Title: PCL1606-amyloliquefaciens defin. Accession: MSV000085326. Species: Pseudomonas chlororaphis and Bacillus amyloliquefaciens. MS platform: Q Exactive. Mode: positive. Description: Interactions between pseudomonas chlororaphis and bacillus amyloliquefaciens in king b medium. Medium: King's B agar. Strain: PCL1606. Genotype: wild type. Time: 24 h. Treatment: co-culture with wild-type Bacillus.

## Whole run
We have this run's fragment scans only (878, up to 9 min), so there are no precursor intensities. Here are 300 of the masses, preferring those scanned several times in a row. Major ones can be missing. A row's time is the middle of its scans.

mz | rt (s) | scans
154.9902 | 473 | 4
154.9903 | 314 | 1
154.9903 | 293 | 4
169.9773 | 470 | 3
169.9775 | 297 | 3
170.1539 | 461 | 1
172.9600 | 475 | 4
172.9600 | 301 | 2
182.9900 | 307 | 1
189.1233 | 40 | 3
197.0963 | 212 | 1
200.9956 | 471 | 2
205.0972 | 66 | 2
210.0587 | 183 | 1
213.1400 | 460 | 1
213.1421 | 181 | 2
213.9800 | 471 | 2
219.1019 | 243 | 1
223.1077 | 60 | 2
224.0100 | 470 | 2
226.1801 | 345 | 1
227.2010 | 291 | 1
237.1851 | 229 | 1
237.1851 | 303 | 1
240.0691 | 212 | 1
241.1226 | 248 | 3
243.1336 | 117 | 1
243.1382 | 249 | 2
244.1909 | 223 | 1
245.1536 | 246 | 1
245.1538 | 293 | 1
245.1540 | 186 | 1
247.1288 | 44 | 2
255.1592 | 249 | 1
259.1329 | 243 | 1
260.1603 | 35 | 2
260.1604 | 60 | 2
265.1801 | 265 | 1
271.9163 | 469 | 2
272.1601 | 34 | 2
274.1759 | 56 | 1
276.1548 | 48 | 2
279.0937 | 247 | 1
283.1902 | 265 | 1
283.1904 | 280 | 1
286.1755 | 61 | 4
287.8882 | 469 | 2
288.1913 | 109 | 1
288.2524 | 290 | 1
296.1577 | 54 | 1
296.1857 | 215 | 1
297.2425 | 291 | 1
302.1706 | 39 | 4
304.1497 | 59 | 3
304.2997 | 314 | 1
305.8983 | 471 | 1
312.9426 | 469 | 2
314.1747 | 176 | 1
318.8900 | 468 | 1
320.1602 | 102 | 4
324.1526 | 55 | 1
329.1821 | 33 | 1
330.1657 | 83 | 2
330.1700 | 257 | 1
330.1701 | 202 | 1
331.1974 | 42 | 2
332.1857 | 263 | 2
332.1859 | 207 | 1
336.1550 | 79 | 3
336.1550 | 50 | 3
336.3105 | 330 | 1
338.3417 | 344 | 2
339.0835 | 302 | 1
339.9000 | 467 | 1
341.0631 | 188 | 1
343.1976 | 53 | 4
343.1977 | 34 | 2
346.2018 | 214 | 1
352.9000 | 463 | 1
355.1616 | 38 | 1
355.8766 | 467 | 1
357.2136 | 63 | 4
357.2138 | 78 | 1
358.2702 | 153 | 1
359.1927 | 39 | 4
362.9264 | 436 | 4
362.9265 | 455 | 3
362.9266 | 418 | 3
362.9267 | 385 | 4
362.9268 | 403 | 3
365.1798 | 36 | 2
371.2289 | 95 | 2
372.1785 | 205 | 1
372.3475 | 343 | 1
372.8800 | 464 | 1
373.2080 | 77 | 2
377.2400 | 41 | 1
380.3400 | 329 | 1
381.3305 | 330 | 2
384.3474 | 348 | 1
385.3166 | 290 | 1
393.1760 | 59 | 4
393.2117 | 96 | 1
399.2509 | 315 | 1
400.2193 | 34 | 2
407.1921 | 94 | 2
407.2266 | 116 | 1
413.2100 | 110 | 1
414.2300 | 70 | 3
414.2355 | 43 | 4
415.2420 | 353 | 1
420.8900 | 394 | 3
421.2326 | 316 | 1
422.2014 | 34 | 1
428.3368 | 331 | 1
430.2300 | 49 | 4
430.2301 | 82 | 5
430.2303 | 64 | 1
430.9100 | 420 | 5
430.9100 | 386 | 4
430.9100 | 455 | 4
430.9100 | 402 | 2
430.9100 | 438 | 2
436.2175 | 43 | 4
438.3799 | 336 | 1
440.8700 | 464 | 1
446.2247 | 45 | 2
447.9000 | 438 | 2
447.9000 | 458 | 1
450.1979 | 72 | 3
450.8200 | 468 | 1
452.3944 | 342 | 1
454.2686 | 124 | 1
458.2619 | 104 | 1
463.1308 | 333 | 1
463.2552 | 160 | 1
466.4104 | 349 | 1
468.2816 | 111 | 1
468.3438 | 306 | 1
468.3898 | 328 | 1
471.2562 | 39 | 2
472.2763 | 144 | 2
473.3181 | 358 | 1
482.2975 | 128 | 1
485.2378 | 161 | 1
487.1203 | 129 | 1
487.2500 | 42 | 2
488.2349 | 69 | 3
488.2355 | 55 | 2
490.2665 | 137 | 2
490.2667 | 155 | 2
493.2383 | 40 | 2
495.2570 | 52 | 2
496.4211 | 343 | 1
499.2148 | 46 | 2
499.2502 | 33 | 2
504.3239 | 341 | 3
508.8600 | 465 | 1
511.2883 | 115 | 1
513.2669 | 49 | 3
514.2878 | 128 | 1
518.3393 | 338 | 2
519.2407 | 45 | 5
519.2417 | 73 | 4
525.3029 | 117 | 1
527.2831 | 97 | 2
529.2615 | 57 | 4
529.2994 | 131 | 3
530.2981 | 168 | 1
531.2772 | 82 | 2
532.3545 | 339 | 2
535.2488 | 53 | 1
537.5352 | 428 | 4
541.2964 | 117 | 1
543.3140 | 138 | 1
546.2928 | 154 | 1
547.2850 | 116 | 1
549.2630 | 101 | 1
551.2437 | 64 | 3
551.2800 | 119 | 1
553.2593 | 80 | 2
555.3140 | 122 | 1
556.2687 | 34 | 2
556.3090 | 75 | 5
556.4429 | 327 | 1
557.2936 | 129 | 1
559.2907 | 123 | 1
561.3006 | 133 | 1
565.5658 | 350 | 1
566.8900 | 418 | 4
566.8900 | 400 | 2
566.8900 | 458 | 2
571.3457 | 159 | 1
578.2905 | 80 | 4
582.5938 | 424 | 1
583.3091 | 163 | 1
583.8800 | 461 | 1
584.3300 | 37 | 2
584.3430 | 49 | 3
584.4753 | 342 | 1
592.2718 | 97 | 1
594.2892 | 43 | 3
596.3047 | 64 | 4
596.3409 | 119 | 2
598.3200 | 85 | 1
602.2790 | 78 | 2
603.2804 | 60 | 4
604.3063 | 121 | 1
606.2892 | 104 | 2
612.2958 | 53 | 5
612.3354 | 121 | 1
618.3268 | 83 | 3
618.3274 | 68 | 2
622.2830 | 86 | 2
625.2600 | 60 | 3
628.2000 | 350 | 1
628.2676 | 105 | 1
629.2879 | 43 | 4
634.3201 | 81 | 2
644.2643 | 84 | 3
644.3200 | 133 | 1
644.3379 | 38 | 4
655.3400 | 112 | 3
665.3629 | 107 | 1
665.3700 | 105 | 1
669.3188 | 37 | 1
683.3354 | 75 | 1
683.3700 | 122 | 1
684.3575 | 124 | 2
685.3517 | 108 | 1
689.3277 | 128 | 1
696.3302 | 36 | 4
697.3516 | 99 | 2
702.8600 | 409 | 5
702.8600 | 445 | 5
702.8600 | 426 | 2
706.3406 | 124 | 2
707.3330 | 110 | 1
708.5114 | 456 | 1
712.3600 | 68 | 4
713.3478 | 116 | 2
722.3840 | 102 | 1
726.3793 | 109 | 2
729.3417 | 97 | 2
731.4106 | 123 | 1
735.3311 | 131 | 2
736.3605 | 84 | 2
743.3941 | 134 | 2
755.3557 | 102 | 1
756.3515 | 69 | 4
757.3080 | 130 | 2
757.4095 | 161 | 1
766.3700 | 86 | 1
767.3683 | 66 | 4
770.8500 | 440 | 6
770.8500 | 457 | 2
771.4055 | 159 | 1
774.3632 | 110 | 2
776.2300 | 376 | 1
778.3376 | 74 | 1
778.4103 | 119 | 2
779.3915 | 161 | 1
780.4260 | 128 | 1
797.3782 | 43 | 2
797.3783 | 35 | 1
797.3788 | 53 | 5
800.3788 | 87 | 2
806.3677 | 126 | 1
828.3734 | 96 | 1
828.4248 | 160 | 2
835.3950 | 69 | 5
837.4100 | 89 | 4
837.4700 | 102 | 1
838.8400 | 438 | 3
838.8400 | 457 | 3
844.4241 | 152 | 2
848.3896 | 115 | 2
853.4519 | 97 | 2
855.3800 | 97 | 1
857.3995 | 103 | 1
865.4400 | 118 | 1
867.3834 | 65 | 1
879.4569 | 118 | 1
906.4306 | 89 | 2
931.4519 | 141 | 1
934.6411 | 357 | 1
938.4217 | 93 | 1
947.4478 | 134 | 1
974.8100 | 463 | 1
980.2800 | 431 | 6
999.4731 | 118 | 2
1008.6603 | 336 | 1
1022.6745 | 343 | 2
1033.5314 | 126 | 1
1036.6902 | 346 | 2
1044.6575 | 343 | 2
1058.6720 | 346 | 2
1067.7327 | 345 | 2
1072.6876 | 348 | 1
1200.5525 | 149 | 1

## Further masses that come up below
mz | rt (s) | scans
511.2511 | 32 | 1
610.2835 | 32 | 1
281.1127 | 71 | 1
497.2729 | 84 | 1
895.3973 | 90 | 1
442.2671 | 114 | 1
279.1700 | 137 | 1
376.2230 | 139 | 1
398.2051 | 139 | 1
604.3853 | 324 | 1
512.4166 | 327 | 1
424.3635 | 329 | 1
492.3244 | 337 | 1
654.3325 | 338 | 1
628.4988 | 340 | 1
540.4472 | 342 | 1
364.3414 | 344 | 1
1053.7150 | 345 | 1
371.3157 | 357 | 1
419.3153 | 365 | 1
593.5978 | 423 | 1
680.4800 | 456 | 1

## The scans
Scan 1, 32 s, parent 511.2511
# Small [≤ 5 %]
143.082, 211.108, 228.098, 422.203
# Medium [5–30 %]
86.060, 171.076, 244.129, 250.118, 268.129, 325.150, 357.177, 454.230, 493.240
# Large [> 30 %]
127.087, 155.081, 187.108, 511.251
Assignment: [M+H]+ of C22H34N6O8; a weak lead is CC(NC(=O)C1CCCN1C(=O)CNC(=O)C1CC(O)CN1C(=O)C1CCCN1C(=O)CN)C(=O)O or something close to it.
Annotated peaks:
511.251 C22H35N6O8+ precursor
493.240 C22H33N6O7+ (loss of H2O)
454.230 C20H32N5O7+ (loss of C2H3NO)
357.177 C15H25N4O6+
325.150 C14H21N4O5+
268.129 C12H18N3O4+
250.118 C12H16N3O3+
244.129 C10H18N3O4+
187.108 C8H15N2O3+
171.076 C7H11N2O3+
155.081 C7H11N2O2+
127.087 C6H11N2O+
86.060 C4H8NO+

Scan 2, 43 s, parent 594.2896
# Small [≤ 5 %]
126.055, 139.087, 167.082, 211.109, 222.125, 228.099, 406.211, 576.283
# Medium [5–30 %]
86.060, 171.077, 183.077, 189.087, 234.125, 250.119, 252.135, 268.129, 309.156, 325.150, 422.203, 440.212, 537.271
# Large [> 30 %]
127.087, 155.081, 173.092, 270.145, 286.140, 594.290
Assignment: [M+H]+ of C26H39N7O9; a weak lead is NCC(=O)N1CCCC1C(=O)N1CC(O)CC1C(=O)NCC(=O)N1CCCC1C(=O)N1CC(O)CC1C(=O)NCC=O or something close to it.
Annotated peaks:
594.290 C26H40N7O9+ precursor
440.212 C19H30N5O7+
422.203 C19H28N5O6+
309.156 C14H21N4O4+
286.140 C12H20N3O5+
270.145 C12H20N3O4+
268.129 C12H18N3O4+
252.135 C12H18N3O3+
250.119 C12H16N3O3+
189.087 C7H13N2O4+
183.077 C8H11N2O3+
173.092 C7H13N2O3+
171.077 C7H11N2O3+
155.081 C7H11N2O2+
127.087 C6H11N2O+
86.060 C4H8NO+

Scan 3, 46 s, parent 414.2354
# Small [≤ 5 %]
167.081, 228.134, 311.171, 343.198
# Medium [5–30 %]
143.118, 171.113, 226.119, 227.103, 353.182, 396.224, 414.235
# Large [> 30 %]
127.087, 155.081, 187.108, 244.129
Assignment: Likely CC(N)C(=O)NC(C(=O)NCC(=O)N1CCCC1C(=O)NC(C)C(=O)O)C(C)C or a close isomer (C18H31N5O6, [M+H]+).
Annotated peaks:
414.235 C18H32N5O6+ precursor
396.224 C18H30N5O5+ (loss of H2O)
353.182 C16H25N4O5+ (loss of C2H7NO)
311.171 C14H23N4O4+
244.129 C10H18N3O4+
227.103 C10H15N2O4+
226.119 C10H16N3O3+
187.108 C8H15N2O3+
171.113 C8H15N2O2+
167.081 C8H11N2O2+
155.081 C7H11N2O2+
143.118 C7H15N2O+
127.087 C6H11N2O+

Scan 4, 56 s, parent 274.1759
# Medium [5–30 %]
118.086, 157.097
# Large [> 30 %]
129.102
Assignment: [M+H]+ of C12H23N3O4; a weak lead is Gly-Val-Val, CC(C)C(NC(=O)C(NC(=O)CN)C(C)C)C(=O)O or something close to it.
Annotated peaks:
157.097 C7H13N2O2+
129.102 C6H13N2O+
118.086 C5H12NO2+

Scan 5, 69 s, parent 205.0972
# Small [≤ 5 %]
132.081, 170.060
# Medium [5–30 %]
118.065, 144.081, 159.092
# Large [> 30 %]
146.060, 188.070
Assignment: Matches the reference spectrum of Tryptophan. Formula C11H12N2O2, ion [M+H]+, structure NC(Cc1c[nH]c2ccccc12)C(=O)O. The isomer O=C(O)CNCc1c[nH]c2ccccc12 fits about as well.
Annotated peaks:
188.070 C11H10NO2+ (loss of NH3)
170.060 C11H8NO+ (loss of H2O + NH3)
159.092 C10H11N2+ (loss of CH2O2)
146.060 C9H8NO+ (loss of C2H5NO)
144.081 C10H10N+ (loss of CH3NO2)
132.081 C9H10N+ (loss of C2H3NO2)
118.065 C8H8N+ (loss of C3H5NO2)

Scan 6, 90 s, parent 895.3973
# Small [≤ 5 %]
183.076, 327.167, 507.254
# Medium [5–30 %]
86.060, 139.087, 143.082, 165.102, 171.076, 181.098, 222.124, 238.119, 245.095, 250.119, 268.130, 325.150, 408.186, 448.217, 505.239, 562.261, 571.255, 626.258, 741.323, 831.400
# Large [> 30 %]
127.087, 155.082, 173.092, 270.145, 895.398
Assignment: [M+H]+ of C38H58N10O13S; a weak lead is CSCCC(NC(=O)C1CCCN1C(=O)CNC(=O)C1CC(O)CN1C(=O)C1CCCN1C(=O)CNC(=O)C1CC(O)CN1C(=O)C1CCCN1C(=O)CN)C(=O)NCC(=O)O or something close to it.
Annotated peaks:
895.398 C38H59N10O13S+ precursor
173.092 C7H13N2O3+
171.076 C7H11N2O3+
165.102 C9H13N2O+
155.082 C7H11N2O2+
143.082 C6H11N2O2+
139.087 C7H11N2O+
127.087 C6H11N2O+
86.060 C4H8NO+

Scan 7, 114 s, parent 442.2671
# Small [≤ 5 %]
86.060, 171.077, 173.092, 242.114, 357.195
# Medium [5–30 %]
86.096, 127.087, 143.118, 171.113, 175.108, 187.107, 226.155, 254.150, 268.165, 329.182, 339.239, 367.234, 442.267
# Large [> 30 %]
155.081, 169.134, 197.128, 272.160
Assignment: [M+H]+ of C20H35N5O6; a weak lead is CCC(C)C(N)C(=O)N1CCCC1C(=O)NCC(=O)NC(C(=O)NCC(=O)O)C(C)C or something close to it.
Annotated peaks:
442.267 C20H36N5O6+ precursor
367.234 C18H31N4O4+ (loss of C2H5NO2)
339.239 C17H31N4O3+
329.182 C14H25N4O5+
272.160 C12H22N3O4+
268.165 C13H22N3O3+
254.150 C12H20N3O3+
226.155 C11H20N3O2+
197.128 C10H17N2O2+
187.107 C8H15N2O3+
175.108 C7H15N2O3+
171.113 C8H15N2O2+
169.134 C9H17N2O+
155.081 C7H11N2O2+
143.118 C7H15N2O+
127.087 C6H11N2O+
86.096 C5H12N+
86.060 C4H8NO+

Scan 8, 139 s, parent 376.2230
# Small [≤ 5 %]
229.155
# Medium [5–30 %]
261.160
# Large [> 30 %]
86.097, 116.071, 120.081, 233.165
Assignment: [M+H]+ of C20H29N3O4; a weak lead is Leu-Phe-Pro, CC(C)CC(N)C(=O)NC(Cc1ccccc1)C(=O)N1CCCC1C(=O)O or something close to it.
Annotated peaks:
261.160 C15H21N2O2+
233.165 C14H21N2O+
120.081 C8H10N+
116.071 C5H10NO2+
86.097 C5H12N+
Chance of each structure for C20H29N3O4 [M+H]+:
Leu-Phe-Pro, CC(C)CC(N)C(=O)NC(Cc1ccccc1)C(=O)N1CCCC1C(=O)O 0.25
Ile-Phe-Pro, CCC(C)C(N)C(=O)NC(Cc1ccccc1)C(=O)N1CCCC1C(=O)O 0.09
Phe-Leu-Pro, CC(C)CC(NC(=O)C(N)Cc1ccccc1)C(=O)N1CCCC1C(=O)O 0.04
Phe-Ile-Pro, CCC(C)C(NC(=O)C(N)Cc1ccccc1)C(=O)N1CCCC1C(=O)O 0.04
not listed 0.58

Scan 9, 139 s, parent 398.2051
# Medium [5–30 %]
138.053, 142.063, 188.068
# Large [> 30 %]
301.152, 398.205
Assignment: Appears at about the same time as scan 8, and together they fit one molecule, C20H29N3O4, as [M+H]+ there and [M+Na]+ here. Going by this scan only: [M+Na]+ of C20H29N3O4; a weak lead is Phe-Leu-Pro, CC(C)CC(NC(=O)C(N)Cc1ccccc1)C(=O)N1CCCC1C(=O)O or something close to it.
Annotated peaks:
398.205 C20H29N3NaO4+ precursor
301.152 C15H22N2NaO3+ (loss of C5H7NO)
188.068 C9H11NNaO2+
142.063 C8H9NNa+
138.053 C5H9NNaO2+
Chance of each structure for C20H29N3O4 [M+Na]+:
Phe-Ile-Pro, CCC(C)C(NC(=O)C(N)Cc1ccccc1)C(=O)N1CCCC1C(=O)O 0.10
Phe-Leu-Pro, CC(C)CC(NC(=O)C(N)Cc1ccccc1)C(=O)N1CCCC1C(=O)O 0.10
not listed 0.80

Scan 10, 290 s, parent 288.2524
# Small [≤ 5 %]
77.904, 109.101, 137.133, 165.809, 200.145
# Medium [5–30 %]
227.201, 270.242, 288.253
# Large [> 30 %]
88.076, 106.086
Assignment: Lauryl diethanolamide, CCCCCCCCCCCC(=O)N(CCO)CCO or a close isomer (C16H33NO3, [M+H]+). Class: Fatty Acyls.
Annotated peaks:
288.253 C16H34NO3+ precursor
270.242 C16H32NO2+ (loss of H2O)
227.201 C14H27O2+ (loss of C2H7NO)
106.086 C4H12NO2+
88.076 C4H10NO+
Chance of each structure for C16H33NO3 [M+H]+:
Lauryl diethanolamide, CCCCCCCCCCCC(=O)N(CCO)CCO 0.16
not listed 0.84

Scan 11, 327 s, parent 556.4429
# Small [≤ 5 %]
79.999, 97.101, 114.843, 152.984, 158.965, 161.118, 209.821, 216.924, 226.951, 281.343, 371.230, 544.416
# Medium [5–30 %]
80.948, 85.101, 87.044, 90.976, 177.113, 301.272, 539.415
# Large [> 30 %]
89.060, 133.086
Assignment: [M+NH4]+ of C28H58O9; a weak lead is Octaethylene glycol monododecyl ether, CCCCCCCCCCCCOCCOCCOCCOCCOCCOCCOCCOCCO or something close to it.
Annotated peaks:
539.415 C28H59O9+ (loss of NH3)
177.113 C8H17O4+
133.086 C6H13O3+
89.060 C4H9O2+
87.044 C4H7O2+
85.101 C6H13+

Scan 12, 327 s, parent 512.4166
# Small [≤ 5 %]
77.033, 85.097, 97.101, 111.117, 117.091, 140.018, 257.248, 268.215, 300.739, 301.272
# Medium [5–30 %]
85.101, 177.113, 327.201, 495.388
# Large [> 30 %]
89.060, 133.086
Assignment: [M+NH4]+ of C26H54O8; a weak lead is Dodecylheptaglycol, CCCCCCCCCCCCOCCOCCOCCOCCOCCOCCOCCO or something close to it. Class: Organooxygen compounds.
Annotated peaks:
495.388 C26H55O8+ (loss of NH3)
327.201 C14H31O8+
257.248 C16H33O2+
177.113 C8H17O4+
133.086 C6H13O3+
89.060 C4H9O2+
85.101 C6H13+

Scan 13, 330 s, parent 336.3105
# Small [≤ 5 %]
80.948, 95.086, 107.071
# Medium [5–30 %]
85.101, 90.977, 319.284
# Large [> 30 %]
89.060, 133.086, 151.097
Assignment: Likely Triethylene Glycol Monododecyl Ether, CCCCCCCCCCCCOCCOCCOCCO or a close isomer (C18H38O4, [M+NH4]+).
Annotated peaks:
319.284 C18H39O4+ (loss of NH3)
151.097 C6H15O4+
107.071 C4H11O3+
85.101 C6H13+

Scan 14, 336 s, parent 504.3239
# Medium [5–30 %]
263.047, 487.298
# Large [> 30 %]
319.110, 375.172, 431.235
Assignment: [M+NH4]+ of C29H43O4P; best candidate, uncertain: CC(C)(C)c1cc2c(c(C(C)(C)C)c1)OP(=O)(O)Oc1c(cc(C(C)(C)C)cc1C(C)(C)C)C2.
Annotated peaks:
487.298 C29H44O4P+ (loss of NH3)
431.235 C25H36O4P+ (loss of C4H11N)
375.172 C21H28O4P+
319.110 C17H20O4P+
263.047 C13H12O4P+
Chance of each structure for C29H43O4P [M+NH4]+:
CC(C)(C)c1cc2c(c(C(C)(C)C)c1)OP(=O)(O)Oc1c(cc(C(C)(C)C)cc1C(C)(C)C)C2 0.63
not listed 0.37

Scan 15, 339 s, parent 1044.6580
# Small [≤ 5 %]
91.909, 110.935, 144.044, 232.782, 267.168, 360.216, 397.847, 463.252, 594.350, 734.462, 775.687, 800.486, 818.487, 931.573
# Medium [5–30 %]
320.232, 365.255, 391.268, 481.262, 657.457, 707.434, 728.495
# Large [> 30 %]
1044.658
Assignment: Tentative: Surfactin B (C52H91N7O13, [M+Na]+), CC(C)CCCCCCCCC1CC(=O)NC(CCC(=O)O)C(=O)NC(CC(C)C)C(=O)NC(CC(C)C)C(=O)NC(C(C)C)C(=O)NC(CC(=O)O)C(=O)NC(CC(C)C)C(=O)NC(CC(C)C)C(=O)O1, or a close isomer. The spectrum does not place double bonds or branches.
Annotated peaks:
1044.658 C52H91N7NaO13+ precursor
320.232 C16H31N3NaO2+
267.168 C12H24N2NaO3+

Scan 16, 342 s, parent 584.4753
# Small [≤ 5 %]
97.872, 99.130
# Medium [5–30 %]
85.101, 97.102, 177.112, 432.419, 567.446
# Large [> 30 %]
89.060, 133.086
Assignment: [M+NH4]+ of C30H62O9; a weak lead is CCCCCCCCCCCCCCOCCOCCOCCOCCOCCOCCOCCOCCO or something close to it. Class: Organooxygen compounds.
Annotated peaks:
567.446 C30H63O9+ (loss of NH3)
432.419 C29H54NO+
177.112 C8H17O4+
133.086 C6H13O3+
97.102 C7H13+
89.060 C4H9O2+
85.101 C6H13+

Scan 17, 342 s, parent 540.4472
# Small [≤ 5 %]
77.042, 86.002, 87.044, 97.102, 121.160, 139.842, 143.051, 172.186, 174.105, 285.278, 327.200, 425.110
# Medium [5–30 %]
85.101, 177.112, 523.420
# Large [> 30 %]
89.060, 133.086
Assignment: [M+NH4]+ of C28H58O8; a weak lead is CCCCCCCCCCCCCCOCCOCCOCCOCCOCCOCCOCCO or something close to it.
Annotated peaks:
523.420 C28H59O8+ (loss of NH3)
285.278 C18H37O2+
85.101 C6H13+

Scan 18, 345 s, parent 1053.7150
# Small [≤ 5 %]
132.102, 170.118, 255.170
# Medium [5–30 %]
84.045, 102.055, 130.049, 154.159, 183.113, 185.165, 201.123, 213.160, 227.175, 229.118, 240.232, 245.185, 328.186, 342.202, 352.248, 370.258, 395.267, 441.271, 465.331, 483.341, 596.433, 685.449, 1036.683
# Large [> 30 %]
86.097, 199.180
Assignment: [M+NH4]+ of C53H93N7O13; a weak lead is CCCCCCCCCCCCC1CC(=O)NC(CCC(=O)O)C(=O)NC(CC(C)C)C(=O)NC(CC(C)C)C(=O)NC(C(C)C)C(=O)NC(CC(=O)O)C(=O)NC(CC(C)C)C(=O)NC(CC(C)C)C(=O)O1 or something close to it. Class: Peptidomimetics.
Annotated peaks:
370.258 C20H36NO5+
352.248 C20H34NO4+
342.202 C16H28N3O5+
328.186 C15H26N3O5+
255.170 C13H23N2O3+
245.185 C12H25N2O3+
240.232 C15H30NO+
229.118 C10H17N2O4+
227.175 C12H23N2O2+
213.160 C11H21N2O2+
201.123 C9H17N2O3+
199.180 C11H23N2O+
185.165 C10H21N2O+
183.113 C9H15N2O2+
170.118 C9H16NO2+
154.159 C10H20N+
132.102 C6H14NO2+
130.049 C5H8NO3+
102.055 C4H8NO2+
86.097 C5H12N+
84.045 C4H6NO+
Chance of each structure for C53H93N7O13 [M+NH4]+:
CCCCCCCCCCCCC1CC(=O)NC(CCC(=O)O)C(=O)NC(CC(C)C)C(=O)NC(CC(C)C)C(=O)NC(C(C)C)C(=O)NC(CC(=O)O)C(=O)NC(CC(C)C)C(=O)NC(CC(C)C)C(=O)O1 0.06
Surfactin C, CC(C)CCCCCCCCCC1CC(O)=NC(CCC(=O)O)C(O)=NC(CC(C)C)C(O)=NC(CC(C)C)C(O)=NC(C(C)C)C(O)=NC(CC(=O)O)C(O)=NC(CC(C)C)C(O)=NC(CC(C)C)C(=O)O1 0.06
not listed 0.88

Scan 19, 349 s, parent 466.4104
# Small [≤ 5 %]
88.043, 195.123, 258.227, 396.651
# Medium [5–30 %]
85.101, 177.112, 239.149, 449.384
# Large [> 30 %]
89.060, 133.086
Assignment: [M+NH4]+ of C25H52O6; a weak lead is CCCCCCCCCCCCCCCOCCOCCOCCOCCOCCO or something close to it.
Annotated peaks:
449.384 C25H53O6+ (loss of NH3)
239.149 C10H23O6+
85.101 C6H13+

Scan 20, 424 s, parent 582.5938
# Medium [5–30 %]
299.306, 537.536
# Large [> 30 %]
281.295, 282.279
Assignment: [M+NH4]+ of C36H72N2O2; a weak lead is N-[2-(hexadecanoylamino)ethyl]octadecanamide, CCCCCCCCCCCCCCCCCC(=O)NCCNC(=O)CCCCCCCCCCCCCCC or something close to it.
Annotated peaks:
537.536 C34H69N2O2+ (loss of C2H7N)
299.306 C18H39N2O+
282.279 C18H36NO+
281.295 C18H37N2+

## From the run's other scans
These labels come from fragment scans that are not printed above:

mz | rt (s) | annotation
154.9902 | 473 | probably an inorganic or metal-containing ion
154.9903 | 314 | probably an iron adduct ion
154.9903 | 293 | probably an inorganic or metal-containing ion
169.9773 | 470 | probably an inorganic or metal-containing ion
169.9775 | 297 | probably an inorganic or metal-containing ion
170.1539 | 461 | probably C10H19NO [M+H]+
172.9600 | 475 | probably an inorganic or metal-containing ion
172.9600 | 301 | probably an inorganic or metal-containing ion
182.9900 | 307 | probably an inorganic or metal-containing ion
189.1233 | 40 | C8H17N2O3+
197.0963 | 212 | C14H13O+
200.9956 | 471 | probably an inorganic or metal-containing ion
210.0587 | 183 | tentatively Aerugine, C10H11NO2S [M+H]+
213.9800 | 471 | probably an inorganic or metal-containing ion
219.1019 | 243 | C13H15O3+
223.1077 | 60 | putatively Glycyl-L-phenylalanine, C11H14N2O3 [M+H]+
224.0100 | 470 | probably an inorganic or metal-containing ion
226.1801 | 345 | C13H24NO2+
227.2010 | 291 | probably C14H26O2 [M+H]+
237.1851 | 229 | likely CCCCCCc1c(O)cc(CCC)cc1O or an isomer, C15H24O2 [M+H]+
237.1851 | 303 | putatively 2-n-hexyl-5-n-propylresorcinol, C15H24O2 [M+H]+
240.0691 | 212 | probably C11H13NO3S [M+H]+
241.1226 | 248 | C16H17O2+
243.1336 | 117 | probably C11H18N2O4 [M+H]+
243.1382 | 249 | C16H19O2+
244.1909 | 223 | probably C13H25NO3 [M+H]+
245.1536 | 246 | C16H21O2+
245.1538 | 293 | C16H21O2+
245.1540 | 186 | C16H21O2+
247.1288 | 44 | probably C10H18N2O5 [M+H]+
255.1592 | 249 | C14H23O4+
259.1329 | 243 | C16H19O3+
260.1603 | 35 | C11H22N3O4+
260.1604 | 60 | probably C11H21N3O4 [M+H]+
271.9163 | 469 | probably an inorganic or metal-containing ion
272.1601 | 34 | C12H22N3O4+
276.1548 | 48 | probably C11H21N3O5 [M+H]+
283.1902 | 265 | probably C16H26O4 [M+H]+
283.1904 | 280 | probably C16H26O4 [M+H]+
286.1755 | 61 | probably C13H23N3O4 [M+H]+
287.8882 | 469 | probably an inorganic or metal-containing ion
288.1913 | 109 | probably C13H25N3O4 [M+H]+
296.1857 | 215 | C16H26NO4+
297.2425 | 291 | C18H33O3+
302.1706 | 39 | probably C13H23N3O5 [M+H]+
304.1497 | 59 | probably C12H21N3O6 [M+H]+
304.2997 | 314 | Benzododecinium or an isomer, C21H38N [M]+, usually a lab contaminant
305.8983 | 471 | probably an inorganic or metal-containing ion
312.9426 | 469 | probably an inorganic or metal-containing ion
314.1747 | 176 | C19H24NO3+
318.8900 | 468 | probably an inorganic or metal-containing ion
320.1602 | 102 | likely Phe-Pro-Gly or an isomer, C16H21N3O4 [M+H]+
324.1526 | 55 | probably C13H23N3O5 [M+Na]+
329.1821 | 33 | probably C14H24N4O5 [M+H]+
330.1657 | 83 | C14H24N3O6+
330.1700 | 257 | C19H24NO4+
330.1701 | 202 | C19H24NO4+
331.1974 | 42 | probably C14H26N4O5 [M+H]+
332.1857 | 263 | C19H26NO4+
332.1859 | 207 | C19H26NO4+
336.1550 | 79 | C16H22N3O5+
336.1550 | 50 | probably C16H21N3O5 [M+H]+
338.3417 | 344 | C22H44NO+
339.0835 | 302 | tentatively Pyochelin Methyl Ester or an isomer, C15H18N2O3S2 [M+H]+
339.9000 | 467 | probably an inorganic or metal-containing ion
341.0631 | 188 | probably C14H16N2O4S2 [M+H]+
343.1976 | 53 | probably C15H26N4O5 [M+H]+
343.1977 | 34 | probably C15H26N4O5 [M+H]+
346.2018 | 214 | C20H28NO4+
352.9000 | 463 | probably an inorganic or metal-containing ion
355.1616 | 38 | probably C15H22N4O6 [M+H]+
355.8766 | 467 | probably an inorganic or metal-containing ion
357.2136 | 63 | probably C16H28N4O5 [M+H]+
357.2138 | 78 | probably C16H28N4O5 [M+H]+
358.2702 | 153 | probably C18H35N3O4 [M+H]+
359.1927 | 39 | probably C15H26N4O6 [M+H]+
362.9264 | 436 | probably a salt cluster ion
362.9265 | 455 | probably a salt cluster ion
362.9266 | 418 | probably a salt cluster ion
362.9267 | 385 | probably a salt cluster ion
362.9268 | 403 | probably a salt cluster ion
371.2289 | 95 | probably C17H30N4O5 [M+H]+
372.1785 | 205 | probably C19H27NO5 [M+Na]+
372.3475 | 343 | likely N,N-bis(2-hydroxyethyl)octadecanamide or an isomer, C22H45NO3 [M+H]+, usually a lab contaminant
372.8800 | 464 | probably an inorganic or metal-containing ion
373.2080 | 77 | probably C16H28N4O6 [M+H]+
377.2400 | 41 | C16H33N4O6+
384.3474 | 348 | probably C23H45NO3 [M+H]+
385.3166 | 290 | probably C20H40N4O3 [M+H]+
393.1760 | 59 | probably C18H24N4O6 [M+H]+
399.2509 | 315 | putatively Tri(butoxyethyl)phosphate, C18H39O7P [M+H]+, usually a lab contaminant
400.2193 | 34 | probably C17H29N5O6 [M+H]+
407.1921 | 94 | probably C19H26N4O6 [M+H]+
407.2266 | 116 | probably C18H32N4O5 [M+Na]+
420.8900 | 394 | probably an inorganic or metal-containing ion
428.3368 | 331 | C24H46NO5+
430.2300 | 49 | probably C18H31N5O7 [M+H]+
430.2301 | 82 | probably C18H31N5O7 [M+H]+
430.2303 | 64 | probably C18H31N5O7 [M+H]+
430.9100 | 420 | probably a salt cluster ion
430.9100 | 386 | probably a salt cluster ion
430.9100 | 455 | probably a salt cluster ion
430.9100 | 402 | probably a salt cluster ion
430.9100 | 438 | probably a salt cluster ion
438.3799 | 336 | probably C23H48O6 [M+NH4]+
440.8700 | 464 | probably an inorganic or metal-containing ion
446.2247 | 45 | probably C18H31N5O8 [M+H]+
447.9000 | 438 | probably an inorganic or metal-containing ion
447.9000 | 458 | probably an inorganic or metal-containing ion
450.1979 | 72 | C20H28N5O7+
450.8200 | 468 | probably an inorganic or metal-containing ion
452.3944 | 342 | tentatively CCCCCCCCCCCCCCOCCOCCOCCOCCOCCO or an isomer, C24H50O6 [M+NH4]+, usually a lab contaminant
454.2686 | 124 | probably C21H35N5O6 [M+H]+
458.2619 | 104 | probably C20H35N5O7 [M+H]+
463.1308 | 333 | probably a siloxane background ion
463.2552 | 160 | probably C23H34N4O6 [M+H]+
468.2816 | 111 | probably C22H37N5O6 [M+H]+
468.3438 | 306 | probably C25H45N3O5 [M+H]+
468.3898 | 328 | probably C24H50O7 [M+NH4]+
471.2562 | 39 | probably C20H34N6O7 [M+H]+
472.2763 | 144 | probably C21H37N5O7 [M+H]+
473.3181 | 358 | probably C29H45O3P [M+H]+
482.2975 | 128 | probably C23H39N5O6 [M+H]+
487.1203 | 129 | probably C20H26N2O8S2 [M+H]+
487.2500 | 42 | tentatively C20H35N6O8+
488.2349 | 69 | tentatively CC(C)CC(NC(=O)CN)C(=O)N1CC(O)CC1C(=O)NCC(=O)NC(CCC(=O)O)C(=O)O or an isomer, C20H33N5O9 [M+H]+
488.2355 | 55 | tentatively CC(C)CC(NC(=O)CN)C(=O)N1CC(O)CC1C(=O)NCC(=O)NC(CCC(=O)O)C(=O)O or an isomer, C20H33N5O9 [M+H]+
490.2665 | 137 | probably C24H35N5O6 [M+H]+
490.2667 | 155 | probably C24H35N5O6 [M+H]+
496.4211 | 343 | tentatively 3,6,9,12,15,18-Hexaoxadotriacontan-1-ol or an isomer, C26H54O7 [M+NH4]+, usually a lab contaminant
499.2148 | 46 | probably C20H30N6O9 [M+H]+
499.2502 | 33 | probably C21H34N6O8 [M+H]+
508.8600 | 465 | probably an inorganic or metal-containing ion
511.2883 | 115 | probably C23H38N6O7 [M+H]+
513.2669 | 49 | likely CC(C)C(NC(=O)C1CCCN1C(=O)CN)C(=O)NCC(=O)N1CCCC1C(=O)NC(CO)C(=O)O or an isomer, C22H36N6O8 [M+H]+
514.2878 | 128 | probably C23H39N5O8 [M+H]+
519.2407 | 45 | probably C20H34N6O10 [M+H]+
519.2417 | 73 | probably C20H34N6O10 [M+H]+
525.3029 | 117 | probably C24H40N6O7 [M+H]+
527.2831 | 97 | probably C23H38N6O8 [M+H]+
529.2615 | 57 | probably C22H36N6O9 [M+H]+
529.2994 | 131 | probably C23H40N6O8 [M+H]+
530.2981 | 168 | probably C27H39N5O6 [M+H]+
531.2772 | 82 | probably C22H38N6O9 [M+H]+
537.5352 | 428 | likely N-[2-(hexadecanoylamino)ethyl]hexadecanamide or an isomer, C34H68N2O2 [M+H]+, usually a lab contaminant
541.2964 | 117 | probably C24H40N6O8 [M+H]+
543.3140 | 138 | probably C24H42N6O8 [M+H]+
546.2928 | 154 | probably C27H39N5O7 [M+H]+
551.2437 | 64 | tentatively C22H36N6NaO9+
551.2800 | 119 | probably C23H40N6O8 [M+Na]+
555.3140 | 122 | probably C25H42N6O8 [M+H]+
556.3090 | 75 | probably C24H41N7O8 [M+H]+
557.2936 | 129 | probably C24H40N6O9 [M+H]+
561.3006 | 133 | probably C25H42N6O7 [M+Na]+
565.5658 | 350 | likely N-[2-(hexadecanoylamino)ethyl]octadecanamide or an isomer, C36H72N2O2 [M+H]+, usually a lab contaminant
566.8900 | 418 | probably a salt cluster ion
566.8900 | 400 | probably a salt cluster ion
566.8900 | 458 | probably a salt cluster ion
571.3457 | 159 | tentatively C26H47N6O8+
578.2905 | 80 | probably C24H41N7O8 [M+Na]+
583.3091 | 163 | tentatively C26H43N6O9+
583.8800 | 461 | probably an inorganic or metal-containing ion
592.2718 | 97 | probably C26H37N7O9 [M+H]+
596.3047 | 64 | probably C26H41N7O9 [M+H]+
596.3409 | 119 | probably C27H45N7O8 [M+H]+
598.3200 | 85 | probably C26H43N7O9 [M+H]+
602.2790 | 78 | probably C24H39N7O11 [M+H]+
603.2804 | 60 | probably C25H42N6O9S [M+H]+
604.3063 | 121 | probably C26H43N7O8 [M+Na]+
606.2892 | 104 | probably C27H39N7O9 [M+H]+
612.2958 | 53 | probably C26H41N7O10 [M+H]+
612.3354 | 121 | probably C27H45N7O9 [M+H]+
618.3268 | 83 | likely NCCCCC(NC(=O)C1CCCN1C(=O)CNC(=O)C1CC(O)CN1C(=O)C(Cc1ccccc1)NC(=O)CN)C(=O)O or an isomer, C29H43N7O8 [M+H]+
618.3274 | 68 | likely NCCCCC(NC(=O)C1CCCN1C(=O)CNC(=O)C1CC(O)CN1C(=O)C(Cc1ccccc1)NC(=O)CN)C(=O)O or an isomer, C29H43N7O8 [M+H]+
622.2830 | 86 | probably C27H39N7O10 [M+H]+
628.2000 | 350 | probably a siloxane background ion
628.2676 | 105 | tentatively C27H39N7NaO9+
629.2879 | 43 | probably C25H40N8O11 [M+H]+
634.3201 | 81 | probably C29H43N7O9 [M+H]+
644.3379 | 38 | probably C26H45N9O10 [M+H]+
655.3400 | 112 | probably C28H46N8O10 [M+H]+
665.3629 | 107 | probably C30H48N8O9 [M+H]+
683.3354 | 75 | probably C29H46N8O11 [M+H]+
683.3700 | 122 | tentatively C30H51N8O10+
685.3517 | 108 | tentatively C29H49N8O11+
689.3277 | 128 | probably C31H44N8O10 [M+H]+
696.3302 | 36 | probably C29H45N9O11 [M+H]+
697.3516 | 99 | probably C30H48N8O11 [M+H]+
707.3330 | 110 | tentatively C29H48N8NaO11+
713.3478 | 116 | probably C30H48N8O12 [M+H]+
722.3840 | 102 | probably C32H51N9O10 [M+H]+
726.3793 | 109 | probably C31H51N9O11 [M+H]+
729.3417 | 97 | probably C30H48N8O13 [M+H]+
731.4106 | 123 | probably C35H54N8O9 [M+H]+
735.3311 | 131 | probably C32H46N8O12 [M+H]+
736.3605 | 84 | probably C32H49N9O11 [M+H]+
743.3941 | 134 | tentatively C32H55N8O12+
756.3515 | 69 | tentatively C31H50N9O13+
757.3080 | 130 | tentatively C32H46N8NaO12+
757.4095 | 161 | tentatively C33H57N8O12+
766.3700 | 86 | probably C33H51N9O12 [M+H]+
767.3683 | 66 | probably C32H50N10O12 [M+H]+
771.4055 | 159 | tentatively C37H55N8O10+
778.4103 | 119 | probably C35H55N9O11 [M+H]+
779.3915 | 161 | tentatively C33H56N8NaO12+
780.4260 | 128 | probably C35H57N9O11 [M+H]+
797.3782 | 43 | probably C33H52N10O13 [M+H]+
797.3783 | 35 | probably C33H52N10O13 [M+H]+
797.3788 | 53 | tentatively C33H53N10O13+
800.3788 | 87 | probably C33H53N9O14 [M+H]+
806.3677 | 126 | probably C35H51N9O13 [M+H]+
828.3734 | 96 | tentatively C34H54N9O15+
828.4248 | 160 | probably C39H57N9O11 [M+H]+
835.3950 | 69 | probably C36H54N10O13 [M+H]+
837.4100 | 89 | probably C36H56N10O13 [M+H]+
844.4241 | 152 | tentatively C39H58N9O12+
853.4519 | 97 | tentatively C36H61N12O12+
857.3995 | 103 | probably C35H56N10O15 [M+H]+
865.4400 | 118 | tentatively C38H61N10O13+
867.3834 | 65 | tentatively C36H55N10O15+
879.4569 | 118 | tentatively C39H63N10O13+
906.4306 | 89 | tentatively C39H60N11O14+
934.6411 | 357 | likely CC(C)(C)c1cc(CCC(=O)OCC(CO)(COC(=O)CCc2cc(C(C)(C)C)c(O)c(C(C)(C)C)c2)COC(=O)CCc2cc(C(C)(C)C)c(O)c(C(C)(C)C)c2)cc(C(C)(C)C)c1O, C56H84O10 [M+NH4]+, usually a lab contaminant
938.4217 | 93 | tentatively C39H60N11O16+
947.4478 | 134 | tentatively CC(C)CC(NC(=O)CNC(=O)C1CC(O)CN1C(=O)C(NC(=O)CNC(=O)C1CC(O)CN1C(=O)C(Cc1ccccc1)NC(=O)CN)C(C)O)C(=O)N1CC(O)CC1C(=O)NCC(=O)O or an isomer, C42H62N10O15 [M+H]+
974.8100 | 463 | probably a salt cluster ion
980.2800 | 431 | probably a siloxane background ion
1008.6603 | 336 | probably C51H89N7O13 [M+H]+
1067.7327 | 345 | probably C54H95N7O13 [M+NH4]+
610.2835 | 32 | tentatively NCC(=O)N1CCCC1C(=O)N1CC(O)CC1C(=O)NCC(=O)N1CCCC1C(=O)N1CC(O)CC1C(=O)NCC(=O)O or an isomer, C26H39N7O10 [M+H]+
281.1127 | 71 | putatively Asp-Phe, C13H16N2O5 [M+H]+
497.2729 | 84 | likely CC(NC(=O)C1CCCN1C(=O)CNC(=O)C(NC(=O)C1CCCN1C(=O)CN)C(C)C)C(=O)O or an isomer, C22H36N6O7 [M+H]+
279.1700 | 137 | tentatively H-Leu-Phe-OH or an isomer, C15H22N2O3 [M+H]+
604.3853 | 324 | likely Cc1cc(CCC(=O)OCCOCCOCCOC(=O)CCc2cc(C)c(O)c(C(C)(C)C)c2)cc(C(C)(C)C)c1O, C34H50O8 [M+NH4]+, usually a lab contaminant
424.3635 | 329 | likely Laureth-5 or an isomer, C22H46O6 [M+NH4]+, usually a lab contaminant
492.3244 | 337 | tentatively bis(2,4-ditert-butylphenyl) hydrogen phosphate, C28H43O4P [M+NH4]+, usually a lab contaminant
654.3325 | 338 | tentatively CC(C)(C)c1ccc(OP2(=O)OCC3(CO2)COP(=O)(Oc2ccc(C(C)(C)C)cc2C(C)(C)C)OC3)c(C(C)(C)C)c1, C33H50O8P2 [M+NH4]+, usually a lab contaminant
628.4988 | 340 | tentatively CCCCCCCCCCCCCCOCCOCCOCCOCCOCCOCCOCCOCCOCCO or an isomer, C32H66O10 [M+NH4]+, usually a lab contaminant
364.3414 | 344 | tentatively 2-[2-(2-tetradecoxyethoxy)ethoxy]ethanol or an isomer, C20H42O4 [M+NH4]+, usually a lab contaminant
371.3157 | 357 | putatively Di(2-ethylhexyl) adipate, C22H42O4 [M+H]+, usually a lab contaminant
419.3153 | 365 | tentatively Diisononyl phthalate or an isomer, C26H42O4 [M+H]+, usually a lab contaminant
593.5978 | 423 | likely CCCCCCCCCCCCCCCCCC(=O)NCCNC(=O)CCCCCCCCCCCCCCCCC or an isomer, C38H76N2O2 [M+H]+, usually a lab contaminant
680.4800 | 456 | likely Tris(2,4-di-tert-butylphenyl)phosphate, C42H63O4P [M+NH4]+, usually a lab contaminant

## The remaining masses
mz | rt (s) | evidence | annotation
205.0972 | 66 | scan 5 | putatively Tryptophan or an isomer, C11H12N2O2 [M+H]+
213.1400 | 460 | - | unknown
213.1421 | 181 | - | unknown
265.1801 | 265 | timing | probably [M+H-H2O]+ of the molecule that gives 283.1902 (C16H26O4)
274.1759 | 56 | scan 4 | tentatively Gly-Val-Val or an isomer, C12H23N3O4 [M+H]+
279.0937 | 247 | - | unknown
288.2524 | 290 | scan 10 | Lauryl diethanolamide or an isomer, C16H33NO3 [M+H]+, usually a lab contaminant
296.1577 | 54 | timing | probably [M+Na]+ of the molecule that gives 274.1759 (tentatively Gly-Val-Val or an isomer)
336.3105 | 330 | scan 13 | likely Triethylene Glycol Monododecyl Ether or an isomer, C18H38O4 [M+NH4]+, usually a lab contaminant
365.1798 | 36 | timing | probably [M+Na]+ of the molecule that gives 343.1977 (C15H26N4O5)
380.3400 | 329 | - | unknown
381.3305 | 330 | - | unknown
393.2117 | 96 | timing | probably [M+Na]+ of the molecule that gives 371.2289 (C17H30N4O5)
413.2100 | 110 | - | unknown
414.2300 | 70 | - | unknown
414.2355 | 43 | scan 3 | likely CC(N)C(=O)NC(C(=O)NCC(=O)N1CCCC1C(=O)NC(C)C(=O)O)C(C)C or an isomer, C18H31N5O6 [M+H]+
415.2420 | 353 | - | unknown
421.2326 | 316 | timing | probably [M+Na]+ of the molecule that gives 399.2509 (putatively Tri(butoxyethyl)phosphate), usually a lab contaminant
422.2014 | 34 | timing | probably [M+Na]+ of the molecule that gives 400.2193 (C17H29N5O6)
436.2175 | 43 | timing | probably [M+Na]+ of the molecule that gives 414.2355 (C18H31N5O6)
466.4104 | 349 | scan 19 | tentatively CCCCCCCCCCCCCCCOCCOCCOCCOCCOCCO or an isomer, C25H52O6 [M+NH4]+, usually a lab contaminant
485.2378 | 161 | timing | probably [M+Na]+ of the molecule that gives 463.2552 (C23H34N4O6)
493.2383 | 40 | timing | probably [M+Na]+ of the molecule that gives 471.2562 (C20H34N6O7)
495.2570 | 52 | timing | probably [M+H-H2O]+ of the molecule that gives 513.2669 (C22H36N6O8)
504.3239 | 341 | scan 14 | tentatively CC(C)(C)c1cc2c(c(C(C)(C)C)c1)OP(=O)(O)Oc1c(cc(C(C)(C)C)cc1C(C)(C)C)C2, C29H43O4P [M+NH4]+, usually a lab contaminant
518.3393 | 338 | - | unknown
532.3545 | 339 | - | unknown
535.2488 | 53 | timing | probably [M+Na]+ of the molecule that gives 513.2669 (C22H36N6O8)
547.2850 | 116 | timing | probably [M+Na]+ of the molecule that gives 525.3029 (C24H40N6O7)
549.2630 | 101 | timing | probably [M+Na]+ of the molecule that gives 527.2831 (C23H38N6O8)
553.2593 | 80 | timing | probably [M+Na]+ of the molecule that gives 531.2772 (C22H38N6O9)
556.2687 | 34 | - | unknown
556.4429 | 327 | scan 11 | tentatively Octaethylene glycol monododecyl ether or an isomer, C28H58O9 [M+NH4]+, usually a lab contaminant
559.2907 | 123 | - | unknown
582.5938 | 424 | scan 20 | tentatively N-[2-(hexadecanoylamino)ethyl]octadecanamide or an isomer, C36H72N2O2 [M+NH4]+, usually a lab contaminant
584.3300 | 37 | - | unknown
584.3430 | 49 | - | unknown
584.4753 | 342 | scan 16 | tentatively CCCCCCCCCCCCCCOCCOCCOCCOCCOCCOCCOCCOCCO or an isomer, C30H62O9 [M+NH4]+, usually a lab contaminant
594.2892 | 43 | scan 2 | tentatively NCC(=O)N1CCCC1C(=O)N1CC(O)CC1C(=O)NCC(=O)N1CCCC1C(=O)N1CC(O)CC1C(=O)NCC=O or an isomer, C26H39N7O9 [M+H]+
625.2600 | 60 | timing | probably [M+Na]+ of the molecule that gives 603.2804 (C25H42N6O9S)
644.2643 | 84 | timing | probably [M+Na]+ of the molecule that gives 622.2830 (C27H39N7O10)
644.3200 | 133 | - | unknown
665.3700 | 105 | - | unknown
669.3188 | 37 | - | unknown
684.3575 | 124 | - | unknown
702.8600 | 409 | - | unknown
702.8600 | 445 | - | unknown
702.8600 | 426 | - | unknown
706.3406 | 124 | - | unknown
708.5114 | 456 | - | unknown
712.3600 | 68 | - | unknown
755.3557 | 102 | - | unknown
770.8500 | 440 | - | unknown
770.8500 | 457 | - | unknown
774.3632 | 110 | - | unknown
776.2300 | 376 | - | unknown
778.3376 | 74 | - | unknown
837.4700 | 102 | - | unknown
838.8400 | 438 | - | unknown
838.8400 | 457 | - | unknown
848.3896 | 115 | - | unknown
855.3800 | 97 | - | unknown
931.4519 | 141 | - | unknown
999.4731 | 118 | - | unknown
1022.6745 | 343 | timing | probably [M+H]+ of the molecule that gives 1044.6575 (tentatively Surfactin B or an isomer)
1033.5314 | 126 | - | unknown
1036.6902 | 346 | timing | probably [M+H]+ of the molecule that gives 1053.7150 (C53H93N7O13)
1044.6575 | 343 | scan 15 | tentatively Surfactin B or an isomer, C52H91N7O13 [M+Na]+
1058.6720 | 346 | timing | probably [M+Na]+ of the molecule that gives 1053.7150 (C53H93N7O13)
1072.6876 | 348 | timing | probably [M+Na]+ of the molecule that gives 1067.7327 (C54H95N7O13)
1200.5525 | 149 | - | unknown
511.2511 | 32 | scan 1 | tentatively CC(NC(=O)C1CCCN1C(=O)CNC(=O)C1CC(O)CN1C(=O)C1CCCN1C(=O)CN)C(=O)O or an isomer, C22H34N6O8 [M+H]+
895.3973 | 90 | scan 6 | tentatively CSCCC(NC(=O)C1CCCN1C(=O)CNC(=O)C1CC(O)CN1C(=O)C1CCCN1C(=O)CNC(=O)C1CC(O)CN1C(=O)C1CCCN1C(=O)CN)C(=O)NCC(=O)O or an isomer, C38H58N10O13S [M+H]+
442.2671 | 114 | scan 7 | tentatively CCC(C)C(N)C(=O)N1CCCC1C(=O)NCC(=O)NC(C(=O)NCC(=O)O)C(C)C or an isomer, C20H35N5O6 [M+H]+
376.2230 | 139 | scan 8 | tentatively Leu-Phe-Pro or an isomer, C20H29N3O4 [M+H]+
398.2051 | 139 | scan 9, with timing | tentatively Phe-Leu-Pro or an isomer, C20H29N3O4 [M+Na]+, though it may just be [M+Na]+ of the molecule that gives 376.2230 (tentatively Leu-Phe-Pro or an isomer)
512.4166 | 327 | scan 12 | tentatively Dodecylheptaglycol or an isomer, C26H54O8 [M+NH4]+, usually a lab contaminant
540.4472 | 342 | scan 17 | tentatively CCCCCCCCCCCCCCOCCOCCOCCOCCOCCOCCOCCO or an isomer, C28H58O8 [M+NH4]+, usually a lab contaminant
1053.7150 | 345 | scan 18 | tentatively CCCCCCCCCCCCC1CC(=O)NC(CCC(=O)O)C(=O)NC(CC(C)C)C(=O)NC(CC(C)C)C(=O)NC(C(C)C)C(=O)NC(CC(=O)O)C(=O)NC(CC(C)C)C(=O)NC(CC(C)C)C(=O)O1 or an isomer, C53H93N7O13 [M+NH4]+

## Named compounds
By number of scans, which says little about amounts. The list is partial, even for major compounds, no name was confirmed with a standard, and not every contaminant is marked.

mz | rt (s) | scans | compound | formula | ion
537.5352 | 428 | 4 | likely N-[2-(hexadecanoylamino)ethyl]hexadecanamide or an isomer, usually a lab contaminant | C34H68N2O2 | [M+H]+
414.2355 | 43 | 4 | likely CC(N)C(=O)NC(C(=O)NCC(=O)N1CCCC1C(=O)NC(C)C(=O)O)C(C)C or an isomer | C18H31N5O6 | [M+H]+
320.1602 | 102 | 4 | likely Phe-Pro-Gly or an isomer | C16H21N3O4 | [M+H]+
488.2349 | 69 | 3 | tentatively CC(C)CC(NC(=O)CN)C(=O)N1CC(O)CC1C(=O)NCC(=O)NC(CCC(=O)O)C(=O)O or an isomer | C20H33N5O9 | [M+H]+
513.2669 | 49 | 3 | likely CC(C)C(NC(=O)C1CCCN1C(=O)CN)C(=O)NCC(=O)N1CCCC1C(=O)NC(CO)C(=O)O or an isomer | C22H36N6O8 | [M+H]+
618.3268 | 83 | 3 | likely NCCCCC(NC(=O)C1CCCN1C(=O)CNC(=O)C1CC(O)CN1C(=O)C(Cc1ccccc1)NC(=O)CN)C(=O)O or an isomer | C29H43N7O8 | [M+H]+
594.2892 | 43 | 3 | tentatively NCC(=O)N1CCCC1C(=O)N1CC(O)CC1C(=O)NCC(=O)N1CCCC1C(=O)N1CC(O)CC1C(=O)NCC=O or an isomer | C26H39N7O9 | [M+H]+
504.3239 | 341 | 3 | tentatively CC(C)(C)c1cc2c(c(C(C)(C)C)c1)OP(=O)(O)Oc1c(cc(C(C)(C)C)cc1C(C)(C)C)C2, usually a lab contaminant | C29H43O4P | [M+NH4]+
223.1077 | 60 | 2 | putatively Glycyl-L-phenylalanine | C11H14N2O3 | [M+H]+
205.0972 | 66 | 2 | putatively Tryptophan or an isomer | C11H12N2O2 | [M+H]+
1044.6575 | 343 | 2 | tentatively Surfactin B or an isomer | C52H91N7O13 | [M+Na]+
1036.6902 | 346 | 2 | tentatively CCCCCCCCCCCCC1CC(=O)NC(CCC(=O)O)C(=O)NC(CC(C)C)C(=O)NC(CC(C)C)C(=O)NC(C(C)C)C(=O)NC(CC(=O)O)C(=O)NC(CC(C)C)C(=O)NC(CC(C)C)C(=O)O1 or an isomer | C53H93N7O13 | probably [M+H]+
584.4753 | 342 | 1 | tentatively CCCCCCCCCCCCCCOCCOCCOCCOCCOCCOCCOCCOCCO or an isomer, usually a lab contaminant | C30H62O9 | [M+NH4]+
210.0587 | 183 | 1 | tentatively Aerugine | C10H11NO2S | [M+H]+
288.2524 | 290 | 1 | Lauryl diethanolamide or an isomer, usually a lab contaminant | C16H33NO3 | [M+H]+
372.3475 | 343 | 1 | likely N,N-bis(2-hydroxyethyl)octadecanamide or an isomer, usually a lab contaminant | C22H45NO3 | [M+H]+
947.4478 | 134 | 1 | tentatively CC(C)CC(NC(=O)CNC(=O)C1CC(O)CN1C(=O)C(NC(=O)CNC(=O)C1CC(O)CN1C(=O)C(Cc1ccccc1)NC(=O)CN)C(C)O)C(=O)N1CC(O)CC1C(=O)NCC(=O)O or an isomer | C42H62N10O15 | [M+H]+
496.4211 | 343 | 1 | tentatively 3,6,9,12,15,18-Hexaoxadotriacontan-1-ol or an isomer, usually a lab contaminant | C26H54O7 | [M+NH4]+
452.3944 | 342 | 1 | tentatively CCCCCCCCCCCCCCOCCOCCOCCOCCOCCO or an isomer, usually a lab contaminant | C24H50O6 | [M+NH4]+
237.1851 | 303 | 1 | putatively 2-n-hexyl-5-n-propylresorcinol | C15H24O2 | [M+H]+
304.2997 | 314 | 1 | Benzododecinium or an isomer, usually a lab contaminant | C21H38N | [M]+
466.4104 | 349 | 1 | tentatively CCCCCCCCCCCCCCCOCCOCCOCCOCCOCCO or an isomer, usually a lab contaminant | C25H52O6 | [M+NH4]+
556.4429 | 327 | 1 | tentatively Octaethylene glycol monododecyl ether or an isomer, usually a lab contaminant | C28H58O9 | [M+NH4]+
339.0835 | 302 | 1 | tentatively Pyochelin Methyl Ester or an isomer | C15H18N2O3S2 | [M+H]+
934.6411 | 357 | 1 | likely CC(C)(C)c1cc(CCC(=O)OCC(CO)(COC(=O)CCc2cc(C(C)(C)C)c(O)c(C(C)(C)C)c2)COC(=O)CCc2cc(C(C)(C)C)c(O)c(C(C)(C)C)c2)cc(C(C)(C)C)c1O, usually a lab contaminant | C56H84O10 | [M+NH4]+
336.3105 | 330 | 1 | likely Triethylene Glycol Monododecyl Ether or an isomer, usually a lab contaminant | C18H38O4 | [M+NH4]+
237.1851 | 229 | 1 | likely CCCCCCc1c(O)cc(CCC)cc1O or an isomer | C15H24O2 | [M+H]+
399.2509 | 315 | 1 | putatively Tri(butoxyethyl)phosphate, usually a lab contaminant | C18H39O7P | [M+H]+
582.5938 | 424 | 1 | tentatively N-[2-(hexadecanoylamino)ethyl]octadecanamide or an isomer, usually a lab contaminant | C36H72N2O2 | [M+NH4]+
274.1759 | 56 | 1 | tentatively Gly-Val-Val or an isomer | C12H23N3O4 | [M+H]+
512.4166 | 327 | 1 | tentatively Dodecylheptaglycol or an isomer, usually a lab contaminant | C26H54O8 | [M+NH4]+
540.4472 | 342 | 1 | tentatively CCCCCCCCCCCCCCOCCOCCOCCOCCOCCOCCOCCO or an isomer, usually a lab contaminant | C28H58O8 | [M+NH4]+
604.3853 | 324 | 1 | likely Cc1cc(CCC(=O)OCCOCCOCCOC(=O)CCc2cc(C)c(O)c(C(C)(C)C)c2)cc(C(C)(C)C)c1O, usually a lab contaminant | C34H50O8 | [M+NH4]+
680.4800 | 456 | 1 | likely Tris(2,4-di-tert-butylphenyl)phosphate, usually a lab contaminant | C42H63O4P | [M+NH4]+
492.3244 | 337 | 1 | tentatively bis(2,4-ditert-butylphenyl) hydrogen phosphate, usually a lab contaminant | C28H43O4P | [M+NH4]+
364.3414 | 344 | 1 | tentatively 2-[2-(2-tetradecoxyethoxy)ethoxy]ethanol or an isomer, usually a lab contaminant | C20H42O4 | [M+NH4]+
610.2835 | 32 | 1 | tentatively NCC(=O)N1CCCC1C(=O)N1CC(O)CC1C(=O)NCC(=O)N1CCCC1C(=O)N1CC(O)CC1C(=O)NCC(=O)O or an isomer | C26H39N7O10 | [M+H]+
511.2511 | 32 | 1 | tentatively CC(NC(=O)C1CCCN1C(=O)CNC(=O)C1CC(O)CN1C(=O)C1CCCN1C(=O)CN)C(=O)O or an isomer | C22H34N6O8 | [M+H]+
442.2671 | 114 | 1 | tentatively CCC(C)C(N)C(=O)N1CCCC1C(=O)NCC(=O)NC(C(=O)NCC(=O)O)C(C)C or an isomer | C20H35N5O6 | [M+H]+
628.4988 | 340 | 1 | tentatively CCCCCCCCCCCCCCOCCOCCOCCOCCOCCOCCOCCOCCOCCO or an isomer, usually a lab contaminant | C32H66O10 | [M+NH4]+
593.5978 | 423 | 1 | likely CCCCCCCCCCCCCCCCCC(=O)NCCNC(=O)CCCCCCCCCCCCCCCCC or an isomer, usually a lab contaminant | C38H76N2O2 | [M+H]+
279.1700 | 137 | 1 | tentatively H-Leu-Phe-OH or an isomer | C15H22N2O3 | [M+H]+
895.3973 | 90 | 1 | tentatively CSCCC(NC(=O)C1CCCN1C(=O)CNC(=O)C1CC(O)CN1C(=O)C1CCCN1C(=O)CNC(=O)C1CC(O)CN1C(=O)C1CCCN1C(=O)CN)C(=O)NCC(=O)O or an isomer | C38H58N10O13S | [M+H]+
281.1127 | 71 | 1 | putatively Asp-Phe | C13H16N2O5 | [M+H]+
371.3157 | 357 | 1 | putatively Di(2-ethylhexyl) adipate, usually a lab contaminant | C22H42O4 | [M+H]+
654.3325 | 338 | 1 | tentatively CC(C)(C)c1ccc(OP2(=O)OCC3(CO2)COP(=O)(Oc2ccc(C(C)(C)C)cc2C(C)(C)C)OC3)c(C(C)(C)C)c1, usually a lab contaminant | C33H50O8P2 | [M+NH4]+
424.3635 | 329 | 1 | likely Laureth-5 or an isomer, usually a lab contaminant | C22H46O6 | [M+NH4]+
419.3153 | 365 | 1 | tentatively Diisononyl phthalate or an isomer, usually a lab contaminant | C26H42O4 | [M+H]+
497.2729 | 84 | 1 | likely CC(NC(=O)C1CCCN1C(=O)CNC(=O)C(NC(=O)C1CCCN1C(=O)CN)C(C)C)C(=O)O or an isomer | C22H36N6O7 | [M+H]+
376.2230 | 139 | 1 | tentatively Leu-Phe-Pro or an isomer | C20H29N3O4 | [M+H]+